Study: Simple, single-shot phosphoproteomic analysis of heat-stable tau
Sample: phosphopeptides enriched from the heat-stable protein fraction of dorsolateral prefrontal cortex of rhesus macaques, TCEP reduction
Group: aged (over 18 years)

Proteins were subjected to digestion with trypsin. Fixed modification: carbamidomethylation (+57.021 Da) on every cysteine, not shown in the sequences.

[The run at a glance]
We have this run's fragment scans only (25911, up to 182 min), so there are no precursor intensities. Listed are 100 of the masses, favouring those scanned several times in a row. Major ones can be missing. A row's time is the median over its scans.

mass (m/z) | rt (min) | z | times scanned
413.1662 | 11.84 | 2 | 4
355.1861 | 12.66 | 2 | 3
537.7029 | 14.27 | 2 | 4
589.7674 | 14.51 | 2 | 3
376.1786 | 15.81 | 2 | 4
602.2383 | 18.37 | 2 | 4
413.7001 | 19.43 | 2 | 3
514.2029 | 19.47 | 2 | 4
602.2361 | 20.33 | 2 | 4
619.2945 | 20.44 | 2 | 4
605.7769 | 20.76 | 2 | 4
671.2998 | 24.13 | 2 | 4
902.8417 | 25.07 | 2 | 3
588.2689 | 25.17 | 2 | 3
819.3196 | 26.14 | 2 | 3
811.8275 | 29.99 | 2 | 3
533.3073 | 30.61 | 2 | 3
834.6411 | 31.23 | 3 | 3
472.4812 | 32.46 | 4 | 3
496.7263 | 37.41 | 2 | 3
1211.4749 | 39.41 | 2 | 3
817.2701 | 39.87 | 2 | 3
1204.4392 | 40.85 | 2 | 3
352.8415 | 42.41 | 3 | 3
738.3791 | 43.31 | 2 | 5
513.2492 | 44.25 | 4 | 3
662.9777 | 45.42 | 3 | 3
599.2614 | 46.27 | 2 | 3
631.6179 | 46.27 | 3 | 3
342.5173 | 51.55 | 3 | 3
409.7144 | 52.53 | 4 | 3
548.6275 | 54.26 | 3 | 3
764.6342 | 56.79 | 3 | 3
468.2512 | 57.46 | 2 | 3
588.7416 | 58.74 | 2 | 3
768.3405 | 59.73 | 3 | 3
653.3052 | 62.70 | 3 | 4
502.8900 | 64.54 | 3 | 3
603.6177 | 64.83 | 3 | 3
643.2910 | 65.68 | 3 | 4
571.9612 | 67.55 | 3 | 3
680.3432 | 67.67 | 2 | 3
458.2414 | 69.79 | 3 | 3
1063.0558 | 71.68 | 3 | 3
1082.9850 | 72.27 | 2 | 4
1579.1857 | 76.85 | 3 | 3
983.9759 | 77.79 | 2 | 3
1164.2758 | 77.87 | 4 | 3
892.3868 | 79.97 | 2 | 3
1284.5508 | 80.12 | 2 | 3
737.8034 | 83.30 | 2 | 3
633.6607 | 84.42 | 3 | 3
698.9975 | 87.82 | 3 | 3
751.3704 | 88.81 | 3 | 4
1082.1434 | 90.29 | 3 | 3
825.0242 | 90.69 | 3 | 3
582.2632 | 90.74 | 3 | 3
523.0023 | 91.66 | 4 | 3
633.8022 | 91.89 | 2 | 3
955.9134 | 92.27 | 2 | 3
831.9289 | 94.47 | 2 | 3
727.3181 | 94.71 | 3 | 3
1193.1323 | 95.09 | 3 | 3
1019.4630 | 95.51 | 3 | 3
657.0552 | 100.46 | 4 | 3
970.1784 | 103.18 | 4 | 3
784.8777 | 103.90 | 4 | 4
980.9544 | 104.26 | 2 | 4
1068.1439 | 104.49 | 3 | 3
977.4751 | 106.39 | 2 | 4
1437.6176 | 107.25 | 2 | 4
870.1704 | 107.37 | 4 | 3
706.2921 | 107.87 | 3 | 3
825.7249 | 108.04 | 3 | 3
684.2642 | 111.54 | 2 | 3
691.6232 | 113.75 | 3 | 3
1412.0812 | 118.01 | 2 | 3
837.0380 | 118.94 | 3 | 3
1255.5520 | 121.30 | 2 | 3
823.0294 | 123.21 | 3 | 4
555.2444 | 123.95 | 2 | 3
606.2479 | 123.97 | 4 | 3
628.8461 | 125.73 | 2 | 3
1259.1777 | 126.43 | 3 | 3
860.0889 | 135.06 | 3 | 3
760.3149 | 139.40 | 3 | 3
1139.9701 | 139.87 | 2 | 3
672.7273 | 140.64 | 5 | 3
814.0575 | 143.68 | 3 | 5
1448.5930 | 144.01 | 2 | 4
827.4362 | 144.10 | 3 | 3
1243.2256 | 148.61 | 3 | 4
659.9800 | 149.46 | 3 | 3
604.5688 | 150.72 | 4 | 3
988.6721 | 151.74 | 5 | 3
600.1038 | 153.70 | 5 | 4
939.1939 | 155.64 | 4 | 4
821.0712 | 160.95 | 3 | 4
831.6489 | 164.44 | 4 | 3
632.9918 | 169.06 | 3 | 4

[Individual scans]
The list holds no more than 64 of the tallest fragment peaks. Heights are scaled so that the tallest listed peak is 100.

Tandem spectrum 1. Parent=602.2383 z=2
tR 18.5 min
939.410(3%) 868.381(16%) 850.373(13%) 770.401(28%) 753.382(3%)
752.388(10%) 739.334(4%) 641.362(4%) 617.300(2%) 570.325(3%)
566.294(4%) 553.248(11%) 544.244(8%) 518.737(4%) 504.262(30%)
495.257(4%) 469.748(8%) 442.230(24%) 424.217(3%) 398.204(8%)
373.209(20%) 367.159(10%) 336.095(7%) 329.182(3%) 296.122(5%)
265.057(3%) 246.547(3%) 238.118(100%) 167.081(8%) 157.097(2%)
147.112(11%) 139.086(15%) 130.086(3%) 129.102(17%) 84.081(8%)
Peptide call: S[Phospho]PAEAKS[Phospho]PEK (prob. 0.99)
Protein: Neurofilament heavy polypeptide (NEFH, A0A5F7ZGF5)
Labelled peaks: imm. K-NH3 84.081, y1-H2O+ 129.102, y1-NH3+ 130.086, y1+ 147.112, b2-H3PO4+ 167.081, b3-H3PO4+ 238.118, b2+ 265.057, EAK internal 329.182, b3+ 336.095, b4-H3PO4+ 367.159, y3+ 373.209, y4-H3PO4+ 442.230, y9-H3PO4++ 469.748, y9++ 518.737, p-H3PO4++ 553.248, b6-H3PO4+ 566.294, y5-H3PO4+ 570.325, y6-H3PO4+ 641.362, y6+ 739.334, y7-H3PO4+ 770.401, y7-H2O+ 850.373, y7+ 868.381, y8+ 939.410

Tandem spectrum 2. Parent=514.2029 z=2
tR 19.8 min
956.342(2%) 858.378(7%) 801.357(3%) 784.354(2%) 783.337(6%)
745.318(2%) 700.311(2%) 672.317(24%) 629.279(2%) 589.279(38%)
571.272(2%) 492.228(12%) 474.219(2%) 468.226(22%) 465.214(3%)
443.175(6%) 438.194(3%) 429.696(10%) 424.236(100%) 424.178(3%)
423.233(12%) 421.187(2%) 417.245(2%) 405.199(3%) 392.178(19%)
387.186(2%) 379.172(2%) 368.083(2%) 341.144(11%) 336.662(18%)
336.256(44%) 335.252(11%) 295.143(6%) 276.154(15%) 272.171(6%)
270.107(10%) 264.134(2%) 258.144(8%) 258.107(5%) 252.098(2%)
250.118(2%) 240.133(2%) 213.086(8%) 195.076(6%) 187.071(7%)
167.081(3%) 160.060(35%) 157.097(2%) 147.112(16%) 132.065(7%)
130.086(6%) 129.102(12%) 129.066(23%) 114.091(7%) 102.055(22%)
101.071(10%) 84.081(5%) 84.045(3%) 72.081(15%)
Peptide call: AGET[Phospho]PSEEK (prob. 0.99)
Protein: Neuromodulin (EGK_11312, G7MKD0)
Labelled peaks: imm. E-H2O 84.045, imm. K-NH3 84.081, a2+ 101.071, imm. E 102.055, b2+ 129.066, y1-H2O+ 129.102, y1-NH3+ 130.086, y1+ 147.112, b3+ 258.107, y2-H2O+ 258.144, y2+ 276.154, y5++ 295.143, y6-H3PO4++ 336.662, b4-H3PO4+ 341.144, GET[Phospho] internal 368.083, y3-H2O+ 387.186, y3+ 405.199, y8-H3PO4++ 429.696, b5-H3PO4+ 438.194, PSEE internal 443.175, p-H3PO4++ 465.214, y4-H2O+ 474.219, y4+ 492.228, y5-H2O+ 571.272, y5+ 589.279, y6-H3PO4+ 672.317, y7-H3PO4+ 801.357, y8-H3PO4+ 858.378, y8+ 956.342

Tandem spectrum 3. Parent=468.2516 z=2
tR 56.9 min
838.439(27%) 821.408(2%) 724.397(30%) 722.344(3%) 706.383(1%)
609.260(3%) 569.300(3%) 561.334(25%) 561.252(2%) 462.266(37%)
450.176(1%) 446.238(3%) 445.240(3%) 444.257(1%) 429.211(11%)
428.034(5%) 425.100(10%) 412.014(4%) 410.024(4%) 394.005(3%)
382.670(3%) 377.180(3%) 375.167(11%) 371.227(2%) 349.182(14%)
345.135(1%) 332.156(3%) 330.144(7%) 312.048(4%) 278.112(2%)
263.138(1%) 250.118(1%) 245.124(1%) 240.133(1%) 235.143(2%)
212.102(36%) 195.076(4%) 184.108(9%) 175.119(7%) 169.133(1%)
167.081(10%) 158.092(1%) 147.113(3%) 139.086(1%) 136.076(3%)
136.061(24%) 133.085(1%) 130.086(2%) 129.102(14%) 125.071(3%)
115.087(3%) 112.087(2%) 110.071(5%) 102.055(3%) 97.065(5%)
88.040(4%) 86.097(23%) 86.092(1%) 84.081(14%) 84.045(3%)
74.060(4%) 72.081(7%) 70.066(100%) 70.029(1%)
Peptide call: PNYVLSSR (prob. 0.99)
Protein: Creatine kinase B-type (CKB, A0A1D5RHN0) (or a close relative)
Labelled peaks: imm. P 70.066, imm. V 72.081, imm. L/I 86.097, imm. R-NH3 112.087, imm. Y 136.076, y1-NH3+ 158.092, y1+ 175.119, a2+ 184.108, b2-NH3+ 195.076, b2+ 212.102, YV-CO internal 235.143, y2-NH3+ 245.124, NY-CO internal 250.118, YV internal 263.138, NY internal 278.112, y3-NH3+ 332.156, y3+ 349.182, b3+ 375.167, NYV internal 377.180, y4-H2O+ 444.257, y4-NH3+ 445.240, y4+ 462.266, y5+ 561.334, y6-H2O+ 706.383, y6+ 724.397, y7-NH3+ 821.408, y7+ 838.439

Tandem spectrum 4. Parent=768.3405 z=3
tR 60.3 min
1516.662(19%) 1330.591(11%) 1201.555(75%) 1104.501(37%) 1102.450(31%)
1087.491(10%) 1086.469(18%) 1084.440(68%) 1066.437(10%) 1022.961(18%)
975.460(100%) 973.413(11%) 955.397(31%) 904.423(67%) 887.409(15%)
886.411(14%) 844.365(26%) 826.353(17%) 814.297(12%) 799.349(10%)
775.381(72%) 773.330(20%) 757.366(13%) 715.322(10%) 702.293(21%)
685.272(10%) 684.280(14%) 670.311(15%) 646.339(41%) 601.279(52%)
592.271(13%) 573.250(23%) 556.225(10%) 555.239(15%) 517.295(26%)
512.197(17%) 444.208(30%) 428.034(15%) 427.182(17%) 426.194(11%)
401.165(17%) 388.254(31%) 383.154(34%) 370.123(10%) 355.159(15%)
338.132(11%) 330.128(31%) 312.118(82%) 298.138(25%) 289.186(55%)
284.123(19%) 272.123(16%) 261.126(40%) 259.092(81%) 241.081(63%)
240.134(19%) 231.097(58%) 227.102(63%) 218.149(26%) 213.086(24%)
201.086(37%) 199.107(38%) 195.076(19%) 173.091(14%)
Peptide call: EEAAEEKGEEPEAEEEEVAAK (prob. 0.99)
Protein: Neurofilament medium polypeptide (NEFM, F6XT64)
Labelled peaks: EA-CO internal 173.091, EP-CO internal 199.107, EA internal 201.086, y2+ 218.149, EP internal 227.102, a2+ 231.097, b2-H2O+ 241.081, b2+ 259.092, EAA internal 272.123, y3+ 289.186, PEA internal 298.138, b3-H2O+ 312.118, b3+ 330.128, b4-H2O+ 383.154, y4+ 388.254, b4+ 401.165, EPEA internal 427.182, EEKG internal 444.208, b5-H2O+ 512.197, y5+ 517.295, PEAEE internal 556.225, y11-H2O++ 592.271, y11++ 601.279, y6+ 646.339, y7-H2O+ 757.366, y7+ 775.381, b8-H2O+ 826.353, b8+ 844.365, y8-H2O+ 886.411, y16++ 887.409, y8+ 904.423, b9-H2O+ 955.397, b9+ 973.413, y9+ 975.460, y19++ 1022.961, b10-H2O+ 1084.440, y20++ 1087.491, b10+ 1102.450, y10+ 1104.501, y11+ 1201.555, y12+ 1330.591, y14+ 1516.662

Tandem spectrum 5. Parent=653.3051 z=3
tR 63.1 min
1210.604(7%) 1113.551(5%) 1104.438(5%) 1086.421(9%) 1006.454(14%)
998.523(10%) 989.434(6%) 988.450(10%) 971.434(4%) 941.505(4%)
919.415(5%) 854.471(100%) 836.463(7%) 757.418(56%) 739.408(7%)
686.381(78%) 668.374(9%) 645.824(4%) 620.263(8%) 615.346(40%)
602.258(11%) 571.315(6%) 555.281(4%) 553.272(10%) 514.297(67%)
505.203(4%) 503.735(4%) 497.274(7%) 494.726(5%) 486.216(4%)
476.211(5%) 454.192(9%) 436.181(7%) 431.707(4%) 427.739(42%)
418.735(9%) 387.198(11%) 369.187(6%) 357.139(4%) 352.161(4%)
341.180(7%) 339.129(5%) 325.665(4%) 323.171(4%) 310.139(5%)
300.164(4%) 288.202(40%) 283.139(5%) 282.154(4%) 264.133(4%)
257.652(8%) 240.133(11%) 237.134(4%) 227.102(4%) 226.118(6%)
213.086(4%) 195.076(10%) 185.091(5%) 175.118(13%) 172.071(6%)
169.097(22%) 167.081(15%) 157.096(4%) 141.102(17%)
Peptide call: GNKSPS[Phospho]PPDGSPAATPEIR (prob. 0.95)
Protein: Myc box-dependent-interacting protein 1 (EGK_05768, G7NB43)
Labelled peaks: PA-CO internal 141.102, SP-CO internal 157.096, SP-H2O internal 167.081, PA internal 169.097, b2+ 172.071, y1+ 175.118, SP internal 185.091, PD internal 213.086, PE internal 227.102, PAA internal 240.133, y4++ 257.652, b3-H2O+ 282.154, b3-NH3+ 283.139, y2+ 288.202, b3+ 300.164, PPD internal 310.139, b7-H3PO4++ 325.665, PAAT internal 341.180, PDGS internal 357.139, b4-H2O+ 369.187, b4+ 387.198, y8-H2O++ 418.735, y8++ 427.739, b9-H3PO4++ 431.707, PPDGS internal 454.192, y4-NH3+ 497.274, b11-H3PO4++ 503.735, y4+ 514.297, b6-H3PO4+ 553.272, y5+ 615.346, y13-NH3++ 645.824, y6-H2O+ 668.374, y6+ 686.381, y7-H2O+ 739.408, y7+ 757.418, y8-H2O+ 836.463, y8+ 854.471, b10-H3PO4+ 919.415, y9+ 941.505, y10+ 998.523, b11-H3PO4+ 1006.454, b11-H2O+ 1086.421, b11+ 1104.438, y11+ 1113.551, y12+ 1210.604

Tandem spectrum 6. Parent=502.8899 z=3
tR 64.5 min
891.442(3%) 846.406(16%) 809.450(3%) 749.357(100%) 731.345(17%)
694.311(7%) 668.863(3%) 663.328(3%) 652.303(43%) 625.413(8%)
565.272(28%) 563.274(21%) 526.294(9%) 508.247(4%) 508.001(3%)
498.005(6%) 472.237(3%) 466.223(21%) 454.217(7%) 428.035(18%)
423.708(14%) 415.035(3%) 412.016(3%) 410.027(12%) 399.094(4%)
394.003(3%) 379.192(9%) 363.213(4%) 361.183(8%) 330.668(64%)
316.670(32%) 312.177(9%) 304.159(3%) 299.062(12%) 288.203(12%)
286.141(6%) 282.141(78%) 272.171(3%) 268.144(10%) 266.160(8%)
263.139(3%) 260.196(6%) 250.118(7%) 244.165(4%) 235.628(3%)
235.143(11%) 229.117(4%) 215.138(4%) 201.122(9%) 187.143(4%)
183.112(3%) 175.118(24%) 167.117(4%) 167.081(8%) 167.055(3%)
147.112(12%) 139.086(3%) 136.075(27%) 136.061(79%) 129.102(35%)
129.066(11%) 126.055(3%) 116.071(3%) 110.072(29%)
Peptide call: HKMS[Phospho]PPPSGFGER (prob. 0.99)
Protein: Ribonucleoprotein PTB-binding 1 (RAVER1, F6TP95)
Labelled peaks: imm. H 110.072, y1+ 175.118, b2+ 266.160, b5-H3PO4++ 282.141, y2+ 304.159, b6-H3PO4++ 330.668, y3+ 361.183, b3-H2O+ 379.192, y8++ 423.708, b4-H3PO4+ 466.223, y9++ 472.237, y4+ 508.247, b5-H3PO4+ 563.274, y5+ 565.272, y6+ 652.303, y7-H2O+ 731.345, y7+ 749.357, y8+ 846.406

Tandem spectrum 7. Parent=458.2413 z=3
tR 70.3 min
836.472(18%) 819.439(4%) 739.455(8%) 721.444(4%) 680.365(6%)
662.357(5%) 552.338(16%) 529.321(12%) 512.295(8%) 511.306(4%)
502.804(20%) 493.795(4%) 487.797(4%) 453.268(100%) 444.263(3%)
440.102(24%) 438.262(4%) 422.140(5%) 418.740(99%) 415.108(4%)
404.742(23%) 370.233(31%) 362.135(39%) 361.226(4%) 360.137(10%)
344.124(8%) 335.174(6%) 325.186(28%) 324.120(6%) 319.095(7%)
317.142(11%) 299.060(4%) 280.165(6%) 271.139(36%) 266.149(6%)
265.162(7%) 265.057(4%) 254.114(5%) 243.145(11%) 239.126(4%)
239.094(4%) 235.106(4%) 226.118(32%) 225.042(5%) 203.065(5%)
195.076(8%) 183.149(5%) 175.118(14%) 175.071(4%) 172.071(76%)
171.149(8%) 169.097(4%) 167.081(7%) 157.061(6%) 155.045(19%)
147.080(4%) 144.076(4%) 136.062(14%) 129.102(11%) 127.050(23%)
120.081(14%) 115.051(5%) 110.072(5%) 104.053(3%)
Peptide call: GNVVPS[Phospho]PLPTRR (prob. 0.99)
Protein: Calcium-regulated heat-stable protein 1 (CARHSP1, F7F6H6)
Labelled peaks: a2+ 144.076, b2-NH3+ 155.045, b2+ 172.071, y1+ 175.118, a3+ 243.145, b3-NH3+ 254.114, PS[Phospho] internal 265.057, y4++ 265.162, b3+ 271.139, y6-H2O++ 361.226, y6++ 370.233, y7-H3PO4++ 404.742, y8-H3PO4++ 453.268, y9-H3PO4++ 502.804, y4-H2O+ 511.306, y4-NH3+ 512.295, y4+ 529.321, y10-H3PO4++ 552.338, y6-H2O+ 721.444, y6+ 739.455

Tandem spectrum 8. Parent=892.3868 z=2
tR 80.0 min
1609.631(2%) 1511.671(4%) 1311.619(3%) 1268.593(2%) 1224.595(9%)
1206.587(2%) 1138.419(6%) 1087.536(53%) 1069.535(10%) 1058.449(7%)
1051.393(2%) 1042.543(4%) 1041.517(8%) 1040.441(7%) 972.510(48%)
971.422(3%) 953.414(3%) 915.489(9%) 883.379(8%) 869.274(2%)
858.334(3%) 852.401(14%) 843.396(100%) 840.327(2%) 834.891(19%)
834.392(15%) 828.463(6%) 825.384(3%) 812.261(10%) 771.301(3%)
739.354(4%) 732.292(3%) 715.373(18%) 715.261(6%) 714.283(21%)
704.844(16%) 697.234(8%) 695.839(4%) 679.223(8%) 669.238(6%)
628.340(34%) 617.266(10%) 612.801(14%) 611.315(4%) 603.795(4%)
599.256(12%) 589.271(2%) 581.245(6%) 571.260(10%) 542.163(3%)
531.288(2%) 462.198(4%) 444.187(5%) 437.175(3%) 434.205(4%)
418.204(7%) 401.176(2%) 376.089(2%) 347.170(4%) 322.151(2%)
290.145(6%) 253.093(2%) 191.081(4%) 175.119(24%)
Peptide call: [Gln->pyro-Glu]-QPS[Phospho]PSHDGSLSPLQDR (prob. 0.99)
Protein: Protein phosphatase 1 regulatory subunit 14 (PPP1R14A, F6XFX8)
Labelled peaks: y1+ 175.119, b2-H2O+ 191.081, HD internal 253.093, y2+ 290.145, PSH internal 322.151, b3+ 376.089, y3-NH3+ 401.176, y3+ 418.204, PSHD internal 437.175, b5-H3PO4+ 462.198, y4+ 531.288, b5-H2O+ 542.163, b6-H3PO4+ 599.256, y11-H2O++ 603.795, y5-NH3+ 611.315, y11++ 612.801, y5+ 628.340, a6+ 669.238, b6-H2O+ 679.223, y13-H2O++ 695.839, b6+ 697.234, y13++ 704.844, b7-H3PO4+ 714.283, y6+ 715.373, y14-H3PO4++ 739.354, b8-H3PO4+ 771.301, b7+ 812.261, y7+ 828.463, p-H3PO4++ 843.396, b9-H3PO4+ 858.334, b8+ 869.274, p-H2O++ 883.379, y8+ 915.489, b10-H3PO4+ 971.422, y9+ 972.510, b10-H2O+ 1051.393, b11-H3PO4+ 1058.449, y10-H2O+ 1069.535, y10+ 1087.536, b11-H2O+ 1138.419, y11-H2O+ 1206.587, y11+ 1224.595, b13-H3PO4+ 1268.593, y12+ 1311.619, b15-H3PO4+ 1511.671

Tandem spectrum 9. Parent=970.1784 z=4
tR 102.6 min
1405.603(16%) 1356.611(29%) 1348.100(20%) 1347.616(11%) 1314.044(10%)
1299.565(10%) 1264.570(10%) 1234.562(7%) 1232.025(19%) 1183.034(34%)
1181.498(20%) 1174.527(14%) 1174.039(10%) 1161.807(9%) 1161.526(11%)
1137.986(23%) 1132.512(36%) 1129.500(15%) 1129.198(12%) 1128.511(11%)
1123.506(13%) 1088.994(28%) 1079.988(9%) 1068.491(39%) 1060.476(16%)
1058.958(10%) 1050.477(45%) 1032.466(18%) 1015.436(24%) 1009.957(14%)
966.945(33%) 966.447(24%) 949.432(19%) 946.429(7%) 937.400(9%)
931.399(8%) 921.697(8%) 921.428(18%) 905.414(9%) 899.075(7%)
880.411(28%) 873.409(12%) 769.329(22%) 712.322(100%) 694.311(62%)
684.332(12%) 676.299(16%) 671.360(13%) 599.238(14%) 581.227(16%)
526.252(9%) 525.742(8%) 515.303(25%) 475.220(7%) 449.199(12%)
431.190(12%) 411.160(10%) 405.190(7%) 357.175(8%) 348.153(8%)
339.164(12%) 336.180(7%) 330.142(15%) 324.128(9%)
Peptide call: GEHSSTLPASTPSYTSGTSPTSLSSLEEDSDSS[Phospho]PSRR (prob. 0.70) or GEHSSTLPASTPSYTSGTSPTSLSSLEEDSDS[Phospho]SPSRR (prob. 0.15)
Protein: Bassoon presynaptic cytomatrix protein (BSN, F7G7A7)
Labelled peaks under the best match: b3+ 324.128, PSY-H2O internal 330.142, y6-H3PO4++ 336.180, PSY internal 348.153, PAST internal 357.175, b8++ 405.190, b4+ 411.160, TPSY internal 449.199, b10-H2O++ 475.220, y4+ 515.303, b11-H2O++ 525.742, b6-H2O+ 581.227, b6+ 599.238, y6-H3PO4+ 671.360, a7+ 684.332, b7-H2O+ 694.311, b7+ 712.322, y6+ 769.329, y8-H3PO4+ 873.409, b9+ 880.411, y26+++ 937.400, b10-H2O+ 949.432, y18-H3PO4++ 966.447, y18-H3PO4++ M+1 966.945, y19-H3PO4++ 1009.957, y18++ 1015.436, b11-H2O+ 1050.477, y19++ 1058.958, y20-H3PO4++ 1060.476, b11+ 1068.491, y21-H3PO4++ 1088.994, y22-H3PO4++ 1132.512, y21++ 1137.986, y22++ 1181.498, y23-H3PO4++ 1183.034, y23++ 1232.025, b13-H2O+ 1234.562, y24-H3PO4++ 1264.570, y26-H3PO4++ 1356.611, y26++ 1405.603

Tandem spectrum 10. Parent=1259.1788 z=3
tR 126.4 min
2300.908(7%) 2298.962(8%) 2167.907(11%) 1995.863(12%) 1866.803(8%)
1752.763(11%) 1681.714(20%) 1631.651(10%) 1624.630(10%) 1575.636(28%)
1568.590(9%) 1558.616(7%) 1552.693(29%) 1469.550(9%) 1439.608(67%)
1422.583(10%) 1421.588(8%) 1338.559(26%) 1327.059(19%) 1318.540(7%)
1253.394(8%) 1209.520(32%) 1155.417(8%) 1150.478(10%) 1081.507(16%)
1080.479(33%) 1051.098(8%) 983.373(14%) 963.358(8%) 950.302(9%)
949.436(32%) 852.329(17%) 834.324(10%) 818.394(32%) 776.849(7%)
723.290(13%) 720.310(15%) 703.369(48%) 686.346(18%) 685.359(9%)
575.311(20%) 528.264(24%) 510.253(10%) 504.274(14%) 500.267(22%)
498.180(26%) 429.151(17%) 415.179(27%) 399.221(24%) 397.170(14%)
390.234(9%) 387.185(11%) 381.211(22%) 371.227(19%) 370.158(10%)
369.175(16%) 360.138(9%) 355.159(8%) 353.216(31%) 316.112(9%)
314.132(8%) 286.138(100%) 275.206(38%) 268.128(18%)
Peptide call: EGVIEPDTDS[Phospho]PQEMGDENAEITEEMMDQANDKK (prob. 0.85) or EGVIEPDT[Phospho]DSPQEMGDENAEITEEMMDQANDKK (prob. 0.10)
Protein: STI1 domain-containing protein (EGK_03075, G7N3X8)
Labelled peaks under the best match: b3-H2O+ 268.128, y2+ 275.206, b3+ 286.138, PDT internal 314.132, PQE internal 355.159, TEE internal 360.138, a4+ 371.227, b4-H2O+ 381.211, y3+ 390.234, b4+ 399.221, a5+ 500.267, y4+ 504.274, b5-H2O+ 510.253, b5+ 528.264, y5+ 575.311, y6-H2O+ 685.359, y6-NH3+ 686.346, y6+ 703.369, y12++ 720.310, y13++ 776.849, y7+ 818.394, y8+ 949.436, y9+ 1080.479, y10+ 1209.520, y23-NH3++ 1318.540, y23++ 1327.059, y11+ 1338.559, y12-H2O+ 1421.588, y12-NH3+ 1422.583, y12+ 1439.608, y13+ 1552.693, y28-H3PO4++ 1575.636, y28++ 1624.630, y14+ 1681.714, y15+ 1752.763, y16+ 1866.803, y17+ 1995.863, y19+ 2167.907, y20+ 2298.962

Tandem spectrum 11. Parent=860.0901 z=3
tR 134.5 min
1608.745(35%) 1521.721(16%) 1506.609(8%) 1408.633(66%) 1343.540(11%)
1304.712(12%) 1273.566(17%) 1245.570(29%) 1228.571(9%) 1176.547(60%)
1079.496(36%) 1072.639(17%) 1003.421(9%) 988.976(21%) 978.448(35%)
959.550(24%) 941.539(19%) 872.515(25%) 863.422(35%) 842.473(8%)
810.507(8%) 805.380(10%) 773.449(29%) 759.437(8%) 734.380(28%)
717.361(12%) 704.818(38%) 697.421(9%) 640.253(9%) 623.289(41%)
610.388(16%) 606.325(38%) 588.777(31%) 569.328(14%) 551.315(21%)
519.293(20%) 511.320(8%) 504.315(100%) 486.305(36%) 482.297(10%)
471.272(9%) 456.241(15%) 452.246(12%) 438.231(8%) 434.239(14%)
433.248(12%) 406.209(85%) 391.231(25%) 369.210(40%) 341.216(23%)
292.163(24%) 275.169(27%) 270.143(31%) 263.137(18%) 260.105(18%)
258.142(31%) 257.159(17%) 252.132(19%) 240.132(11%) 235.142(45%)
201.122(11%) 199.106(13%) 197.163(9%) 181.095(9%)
Peptide call: VYKLPTAVSLYS[Phospho]PTDEQSIMQK (prob. 0.99)
Protein: Protein piccolo (PCLO, F7HKA9)
Labelled peaks: PT-H2O internal 181.095, PT internal 199.106, SL internal 201.122, a2+ 235.142, PTA-H2O internal 252.132, y2-H2O+ 257.159, y2-NH3+ 258.142, MQ internal 260.105, b2+ 263.137, PTA internal 270.143, y2+ 275.169, YK internal 292.163, PTAV internal 369.210, b3+ 391.231, y3+ 406.209, PTAVS internal 456.241, b9-H2O++ 471.272, b4-H2O+ 486.305, b4+ 504.315, y4+ 519.293, PTAVSL internal 569.328, y10++ 588.777, y5+ 606.325, y11-H3PO4++ 623.289, y12-H3PO4++ 704.818, y6-NH3+ 717.361, y6+ 734.380, b7+ 773.449, y7+ 863.422, b8+ 872.515, b9-H2O+ 941.539, b9+ 959.550, y8+ 978.448, y18-H3PO4++ 988.976, b10+ 1072.639, y9+ 1079.496, y10+ 1176.547, y11-H3PO4+ 1245.570, b12-H3PO4+ 1304.712, y11+ 1343.540, y12-H3PO4+ 1408.633, y12+ 1506.609, y13-H3PO4+ 1521.721, y14-H3PO4+ 1608.745

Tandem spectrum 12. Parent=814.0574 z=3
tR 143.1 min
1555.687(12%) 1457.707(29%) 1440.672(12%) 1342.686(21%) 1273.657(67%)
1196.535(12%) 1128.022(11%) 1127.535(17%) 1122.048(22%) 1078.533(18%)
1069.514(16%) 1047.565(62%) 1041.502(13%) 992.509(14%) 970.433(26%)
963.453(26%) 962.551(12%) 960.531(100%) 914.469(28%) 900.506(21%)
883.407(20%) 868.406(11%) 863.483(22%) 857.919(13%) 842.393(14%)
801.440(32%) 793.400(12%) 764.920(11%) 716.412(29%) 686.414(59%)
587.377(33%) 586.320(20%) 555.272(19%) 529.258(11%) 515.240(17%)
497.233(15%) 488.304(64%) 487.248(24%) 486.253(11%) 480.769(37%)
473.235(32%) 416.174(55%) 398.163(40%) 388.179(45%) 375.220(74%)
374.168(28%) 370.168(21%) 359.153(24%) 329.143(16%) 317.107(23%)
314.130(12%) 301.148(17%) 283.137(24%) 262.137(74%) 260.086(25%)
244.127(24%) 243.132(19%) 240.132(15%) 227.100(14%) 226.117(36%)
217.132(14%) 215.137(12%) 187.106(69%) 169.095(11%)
Peptide call: VSGDGVIEKDS[Phospho]PESPFEVIIDK (prob. 0.99)
Protein: Reticulon (EGK_06080, G7NCQ8)
Labelled peaks: b2-H2O+ 169.095, b2+ 187.106, IE-CO internal 215.137, b3-H2O+ 226.117, PE internal 227.100, IE internal 243.132, b3+ 244.127, SGD internal 260.086, y2+ 262.137, PES internal 314.130, SGDG internal 317.107, GDGV internal 329.143, b4+ 359.153, PFE internal 374.168, y3+ 375.220, a5+ 388.179, b5-H2O+ 398.163, b5+ 416.174, PFEV internal 473.235, y8++ 480.769, IEKD internal 486.253, a6+ 487.248, y4+ 488.304, b6-H2O+ 497.233, b6+ 515.240, PFEVI internal 586.320, y5+ 587.377, y6+ 716.412, y14-H3PO4++ 793.400, y14++ 842.393, y15-H3PO4++ 857.919, y7+ 863.483, y16-H3PO4++ 914.469, y8+ 960.531, y16++ 963.453, y18-H3PO4++ 992.509, y18++ 1041.502, y9+ 1047.565, b11-H3PO4+ 1069.514, y20-H3PO4++ 1078.533, y21-H3PO4++ 1122.048, y11+ 1273.657, y12-H3PO4+ 1342.686, y13-H3PO4+ 1457.707, y13+ 1555.687

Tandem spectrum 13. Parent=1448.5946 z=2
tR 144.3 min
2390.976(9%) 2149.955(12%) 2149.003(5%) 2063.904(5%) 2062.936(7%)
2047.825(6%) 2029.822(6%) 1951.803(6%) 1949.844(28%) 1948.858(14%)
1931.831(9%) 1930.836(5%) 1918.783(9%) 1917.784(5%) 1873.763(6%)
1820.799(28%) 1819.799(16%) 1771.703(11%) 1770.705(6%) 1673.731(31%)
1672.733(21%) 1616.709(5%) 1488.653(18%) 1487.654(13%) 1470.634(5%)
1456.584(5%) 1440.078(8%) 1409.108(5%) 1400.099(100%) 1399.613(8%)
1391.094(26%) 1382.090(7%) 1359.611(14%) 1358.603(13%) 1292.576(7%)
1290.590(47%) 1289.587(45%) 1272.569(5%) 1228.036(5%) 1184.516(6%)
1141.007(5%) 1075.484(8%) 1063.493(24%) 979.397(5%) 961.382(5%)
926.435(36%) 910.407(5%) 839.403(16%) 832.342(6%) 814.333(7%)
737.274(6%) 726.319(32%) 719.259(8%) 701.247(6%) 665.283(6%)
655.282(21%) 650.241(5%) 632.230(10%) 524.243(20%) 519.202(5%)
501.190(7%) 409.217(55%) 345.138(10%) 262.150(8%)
Peptide call: SEQSSMSIEFGQES[Phospho]PEHSLAMDFSR (prob. 0.99)
Protein: Microtubule-associated protein 1B (EGK_16567, G7MU92)
Labelled peaks: y2+ 262.150, b3+ 345.138, y3+ 409.217, b5-H2O+ 501.190, b5+ 519.202, y4+ 524.243, b6-H2O+ 632.230, b6+ 650.241, y5+ 655.282, b7-H2O+ 719.259, y6+ 726.319, b7+ 737.274, b8-H2O+ 832.342, y7+ 839.403, y16-H3PO4++ 910.407, y8+ 926.435, b9-H2O+ 961.382, b9+ 979.397, y9+ 1063.493, y11-NH3+ 1272.569, y11+ 1289.587, y11+ M+1 1290.590, y12-H3PO4+ 1358.603, y12-H3PO4+ M+1 1359.611, p-NH3++ 1440.078, y12+ 1456.584, y13-H3PO4+ 1487.654, y13-H3PO4+ M+1 1488.653, y15-H3PO4+ 1672.733, y15-H3PO4+ M+1 1673.731, y15+ 1770.705, y15+ M+1 1771.703, y16-H3PO4+ 1819.799, y16-H3PO4+ M+1 1820.799, y16+ 1917.784, y16+ M+1 1918.783

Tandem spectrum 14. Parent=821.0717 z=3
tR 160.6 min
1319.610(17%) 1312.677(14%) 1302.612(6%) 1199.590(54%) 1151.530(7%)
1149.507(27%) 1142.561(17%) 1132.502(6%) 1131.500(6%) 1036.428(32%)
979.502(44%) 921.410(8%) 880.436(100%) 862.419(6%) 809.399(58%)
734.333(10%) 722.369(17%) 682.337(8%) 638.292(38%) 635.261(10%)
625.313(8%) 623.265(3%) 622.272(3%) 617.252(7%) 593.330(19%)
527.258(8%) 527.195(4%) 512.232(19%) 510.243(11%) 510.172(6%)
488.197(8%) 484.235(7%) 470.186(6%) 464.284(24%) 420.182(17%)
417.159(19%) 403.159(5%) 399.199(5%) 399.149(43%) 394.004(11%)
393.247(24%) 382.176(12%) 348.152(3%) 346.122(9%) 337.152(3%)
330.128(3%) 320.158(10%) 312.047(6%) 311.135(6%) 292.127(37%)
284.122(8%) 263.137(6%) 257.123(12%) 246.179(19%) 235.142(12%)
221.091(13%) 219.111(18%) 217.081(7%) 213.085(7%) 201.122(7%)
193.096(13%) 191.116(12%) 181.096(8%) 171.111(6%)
Peptide call: AFYQQPDADIIGYVASEEAFVK (prob. 0.99)
Protein: Clathrin light chain (CLTB, H9FPR6)
Labelled peaks: IG internal 171.111, a2+ 191.116, GY-CO internal 193.096, PD internal 213.085, SE internal 217.081, b2+ 219.111, GY internal 221.091, YV-CO internal 235.142, y2+ 246.179, QQ internal 257.123, YV internal 263.137, PDA internal 284.122, YQ internal 292.127, FY internal 311.135, GYV internal 320.158, EEA internal 330.128, SEE internal 346.122, EAF internal 348.152, b3+ 382.176, y3+ 393.247, PDAD internal 399.149, ASEE internal 417.159, YQQ internal 420.182, y4+ 464.284, PDADI internal 512.232, y5+ 593.330, PDADII internal 625.313, b5+ 638.292, y6+ 722.369, y7+ 809.399, y8-H2O+ 862.419, y8+ 880.436, b8+ 921.410, y9+ 979.502, b9+ 1036.428, b10-H2O+ 1131.500, b10-NH3+ 1132.502, y10+ 1142.561, b10+ 1149.507, y11+ 1199.590, b12-NH3+ 1302.612, y12+ 1312.677, b12+ 1319.610

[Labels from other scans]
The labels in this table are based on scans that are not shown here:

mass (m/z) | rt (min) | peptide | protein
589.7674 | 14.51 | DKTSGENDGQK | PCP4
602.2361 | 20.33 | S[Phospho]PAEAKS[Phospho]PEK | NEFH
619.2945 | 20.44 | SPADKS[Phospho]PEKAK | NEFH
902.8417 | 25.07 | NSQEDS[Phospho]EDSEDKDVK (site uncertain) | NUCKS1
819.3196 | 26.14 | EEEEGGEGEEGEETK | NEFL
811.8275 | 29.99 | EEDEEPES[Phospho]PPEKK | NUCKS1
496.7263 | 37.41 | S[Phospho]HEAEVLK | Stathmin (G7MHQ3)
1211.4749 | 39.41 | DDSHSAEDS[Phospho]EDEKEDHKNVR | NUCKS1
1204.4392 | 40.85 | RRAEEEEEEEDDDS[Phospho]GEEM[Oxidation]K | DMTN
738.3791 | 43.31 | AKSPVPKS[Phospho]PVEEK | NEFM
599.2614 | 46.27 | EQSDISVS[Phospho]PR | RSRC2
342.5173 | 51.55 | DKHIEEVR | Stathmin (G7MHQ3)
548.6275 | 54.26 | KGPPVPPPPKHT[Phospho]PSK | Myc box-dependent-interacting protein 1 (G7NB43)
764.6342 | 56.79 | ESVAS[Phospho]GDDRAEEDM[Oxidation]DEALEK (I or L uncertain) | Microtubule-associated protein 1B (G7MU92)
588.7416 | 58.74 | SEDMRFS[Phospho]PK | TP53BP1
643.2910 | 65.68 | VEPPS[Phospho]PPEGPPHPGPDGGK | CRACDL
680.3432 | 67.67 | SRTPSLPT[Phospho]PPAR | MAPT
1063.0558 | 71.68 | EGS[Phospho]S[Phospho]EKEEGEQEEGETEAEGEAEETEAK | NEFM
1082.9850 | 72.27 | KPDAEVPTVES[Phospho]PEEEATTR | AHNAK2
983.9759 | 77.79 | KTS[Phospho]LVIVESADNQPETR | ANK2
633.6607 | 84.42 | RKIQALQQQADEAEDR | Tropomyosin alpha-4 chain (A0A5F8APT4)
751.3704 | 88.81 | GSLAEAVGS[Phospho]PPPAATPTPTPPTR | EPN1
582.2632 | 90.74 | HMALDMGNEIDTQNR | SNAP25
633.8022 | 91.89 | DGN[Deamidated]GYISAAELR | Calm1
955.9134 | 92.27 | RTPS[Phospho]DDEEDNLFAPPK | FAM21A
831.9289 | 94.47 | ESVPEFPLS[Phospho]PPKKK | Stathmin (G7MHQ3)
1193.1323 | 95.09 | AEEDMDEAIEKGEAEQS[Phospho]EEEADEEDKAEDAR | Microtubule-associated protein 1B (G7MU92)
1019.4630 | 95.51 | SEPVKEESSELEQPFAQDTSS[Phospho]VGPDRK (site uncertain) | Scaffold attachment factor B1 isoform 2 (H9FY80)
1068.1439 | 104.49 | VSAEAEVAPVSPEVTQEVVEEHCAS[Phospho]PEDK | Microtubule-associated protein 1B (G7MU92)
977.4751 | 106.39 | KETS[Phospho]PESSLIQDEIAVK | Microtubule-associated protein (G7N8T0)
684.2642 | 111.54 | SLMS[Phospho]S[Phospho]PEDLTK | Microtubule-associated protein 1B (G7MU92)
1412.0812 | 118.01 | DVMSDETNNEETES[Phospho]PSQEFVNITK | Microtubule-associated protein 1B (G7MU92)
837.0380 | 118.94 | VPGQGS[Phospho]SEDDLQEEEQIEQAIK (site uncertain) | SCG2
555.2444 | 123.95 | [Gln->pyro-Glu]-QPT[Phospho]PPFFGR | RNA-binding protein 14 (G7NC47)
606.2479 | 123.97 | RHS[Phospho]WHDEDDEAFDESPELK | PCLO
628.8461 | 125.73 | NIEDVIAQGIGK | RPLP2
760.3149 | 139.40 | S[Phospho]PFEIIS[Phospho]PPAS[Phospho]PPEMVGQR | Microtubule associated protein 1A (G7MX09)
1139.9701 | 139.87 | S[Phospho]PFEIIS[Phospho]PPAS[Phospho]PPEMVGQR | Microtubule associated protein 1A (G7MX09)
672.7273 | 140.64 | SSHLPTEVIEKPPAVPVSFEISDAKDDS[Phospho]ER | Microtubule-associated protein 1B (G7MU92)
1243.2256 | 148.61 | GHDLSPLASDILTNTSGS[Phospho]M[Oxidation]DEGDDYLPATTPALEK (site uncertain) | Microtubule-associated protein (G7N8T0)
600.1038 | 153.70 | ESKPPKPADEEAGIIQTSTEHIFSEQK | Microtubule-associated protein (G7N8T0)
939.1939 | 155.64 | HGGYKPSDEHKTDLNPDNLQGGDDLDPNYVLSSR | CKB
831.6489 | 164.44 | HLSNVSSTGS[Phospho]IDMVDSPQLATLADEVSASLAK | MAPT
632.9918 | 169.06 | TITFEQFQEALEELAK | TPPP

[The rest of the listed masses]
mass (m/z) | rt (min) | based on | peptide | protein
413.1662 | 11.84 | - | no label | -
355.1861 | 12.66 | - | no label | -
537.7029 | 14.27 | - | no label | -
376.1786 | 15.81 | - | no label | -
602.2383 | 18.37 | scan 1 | S[Phospho]PAEAKS[Phospho]PEK | NEFH
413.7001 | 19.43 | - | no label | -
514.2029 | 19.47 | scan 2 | AGET[Phospho]PSEEK | Neuromodulin (G7MKD0)
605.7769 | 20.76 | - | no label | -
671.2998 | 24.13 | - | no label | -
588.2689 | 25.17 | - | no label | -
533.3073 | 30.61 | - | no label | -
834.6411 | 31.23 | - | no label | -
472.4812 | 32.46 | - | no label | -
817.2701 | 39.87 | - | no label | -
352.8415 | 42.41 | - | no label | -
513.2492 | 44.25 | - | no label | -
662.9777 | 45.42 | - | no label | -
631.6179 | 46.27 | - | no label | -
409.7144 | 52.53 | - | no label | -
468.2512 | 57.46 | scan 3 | PNYVLSSR | CKB (or a close relative)
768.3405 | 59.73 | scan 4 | EEAAEEKGEEPEAEEEEVAAK | NEFM
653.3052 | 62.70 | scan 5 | GNKSPS[Phospho]PPDGSPAATPEIR | Myc box-dependent-interacting protein 1 (G7NB43)
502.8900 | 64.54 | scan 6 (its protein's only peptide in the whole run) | HKMS[Phospho]PPPSGFGER | RAVER1 (rests on one peptide)
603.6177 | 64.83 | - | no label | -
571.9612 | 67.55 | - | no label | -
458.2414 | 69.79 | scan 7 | GNVVPS[Phospho]PLPTRR | CARHSP1
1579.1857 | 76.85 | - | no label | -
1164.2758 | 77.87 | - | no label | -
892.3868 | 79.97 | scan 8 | [Gln->pyro-Glu]-QPS[Phospho]PSHDGSLSPLQDR | PPP1R14A
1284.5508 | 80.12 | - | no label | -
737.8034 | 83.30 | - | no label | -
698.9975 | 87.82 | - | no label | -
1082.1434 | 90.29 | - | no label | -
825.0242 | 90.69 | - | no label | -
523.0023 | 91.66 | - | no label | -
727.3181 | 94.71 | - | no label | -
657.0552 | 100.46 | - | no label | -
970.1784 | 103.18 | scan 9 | GEHSSTLPASTPSYTSGTSPTSLSSLEEDSDSS[Phospho]PSRR (site uncertain) | BSN
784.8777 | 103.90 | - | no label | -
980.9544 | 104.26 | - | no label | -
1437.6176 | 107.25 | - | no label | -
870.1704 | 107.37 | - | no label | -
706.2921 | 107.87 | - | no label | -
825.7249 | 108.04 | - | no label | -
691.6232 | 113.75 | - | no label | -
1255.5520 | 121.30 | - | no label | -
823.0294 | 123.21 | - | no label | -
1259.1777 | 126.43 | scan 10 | EGVIEPDTDS[Phospho]PQEMGDENAEITEEMMDQANDKK (site uncertain) | STI1 domain-containing protein (G7N3X8)
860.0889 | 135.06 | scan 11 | VYKLPTAVSLYS[Phospho]PTDEQSIMQK | PCLO
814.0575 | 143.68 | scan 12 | VSGDGVIEKDS[Phospho]PESPFEVIIDK | Reticulon (G7NCQ8)
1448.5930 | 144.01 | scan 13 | SEQSSMSIEFGQES[Phospho]PEHSLAMDFSR | Microtubule-associated protein 1B (G7MU92)
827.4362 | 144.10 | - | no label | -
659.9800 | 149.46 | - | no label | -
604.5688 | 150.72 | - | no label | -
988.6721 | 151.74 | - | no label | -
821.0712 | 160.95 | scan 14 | AFYQQPDADIIGYVASEEAFVK | CLTB

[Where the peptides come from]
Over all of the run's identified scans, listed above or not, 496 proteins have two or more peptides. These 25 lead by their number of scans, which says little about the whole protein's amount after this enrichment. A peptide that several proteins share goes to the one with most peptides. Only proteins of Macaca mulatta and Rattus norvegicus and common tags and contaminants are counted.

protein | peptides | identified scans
Microtubule-associated protein 1B (EGK_16567, G7MU92) | 109 | 1012
Microtubule-associated protein (EGK_04746, G7N8T0) | 89 | 786
Neurofilament medium polypeptide (NEFM, F6XT64) | 72 | 738
Microtubule associated protein 1A (EGK_17426, G7MX09) | 82 | 647
ATPase inhibitor, mitochondrial (ATP5IF1, F6ZXX7) | 5 | 611
Neurofilament heavy polypeptide (NEFH, A0A5F7ZGF5) | 76 | 553
Microtubule-associated protein tau (MAPT, P57786) | 36 | 439
Stathmin (EGK_00403, G7MHQ3) | 25 | 319
Ankyrin 2 (ANK2, F7H4E8) | 76 | 291
Nuclear casein kinase and cyclin dependent kinase substrate 1 (NUCKS1, A0A5F7ZFR6) | 24 | 266
Neuromodulin (EGK_11312, G7MKD0) | 30 | 242
Bassoon presynaptic cytomatrix protein (BSN, F7G7A7) | 39 | 237
Calmodulin-1 (Calm1, P0DP29, Rattus norvegicus) | 23 | 179
A kinase-anchoring proteins AKAP-5 and AKAP-12 calmodulin (CaM)-binding domain-containing protein (EGK_15252, G7MQ44) | 37 | 148
Ubiquitin-ribosomal protein eL40 fusion protein (Uba52, P62986, Rattus norvegicus) (or a close relative) | 14 | 121
Dematin (DMTN, I0FPW9) | 16 | 118
Serine/arginine repetitive matrix 2 (SRRM2, A0A1D5RIX1) | 45 | 114
Myc box-dependent-interacting protein 1 (EGK_05768, G7NB43) | 11 | 114
Syntaxin-1B (Stx1b, P61265, Rattus norvegicus) | 3 | 111
Myelin basic protein (EGK_09789, A0A8J8YSG1) | 13 | 110
Reticulon (RTN4, F6UZQ6) | 12 | 109
Microtubule-associated protein (MAP4, F7BEU8) | 21 | 100
SH3-containing GRB2-like protein 3-interacting protein 1 (SGIP1, F7HM60) | 17 | 98
Elongation factor 1-beta (EEF1B2, I0FGN5) | 5 | 94
Protein phosphatase 1 regulatory subunit 14 (PPP1R14A, F6XFX8) | 9 | 87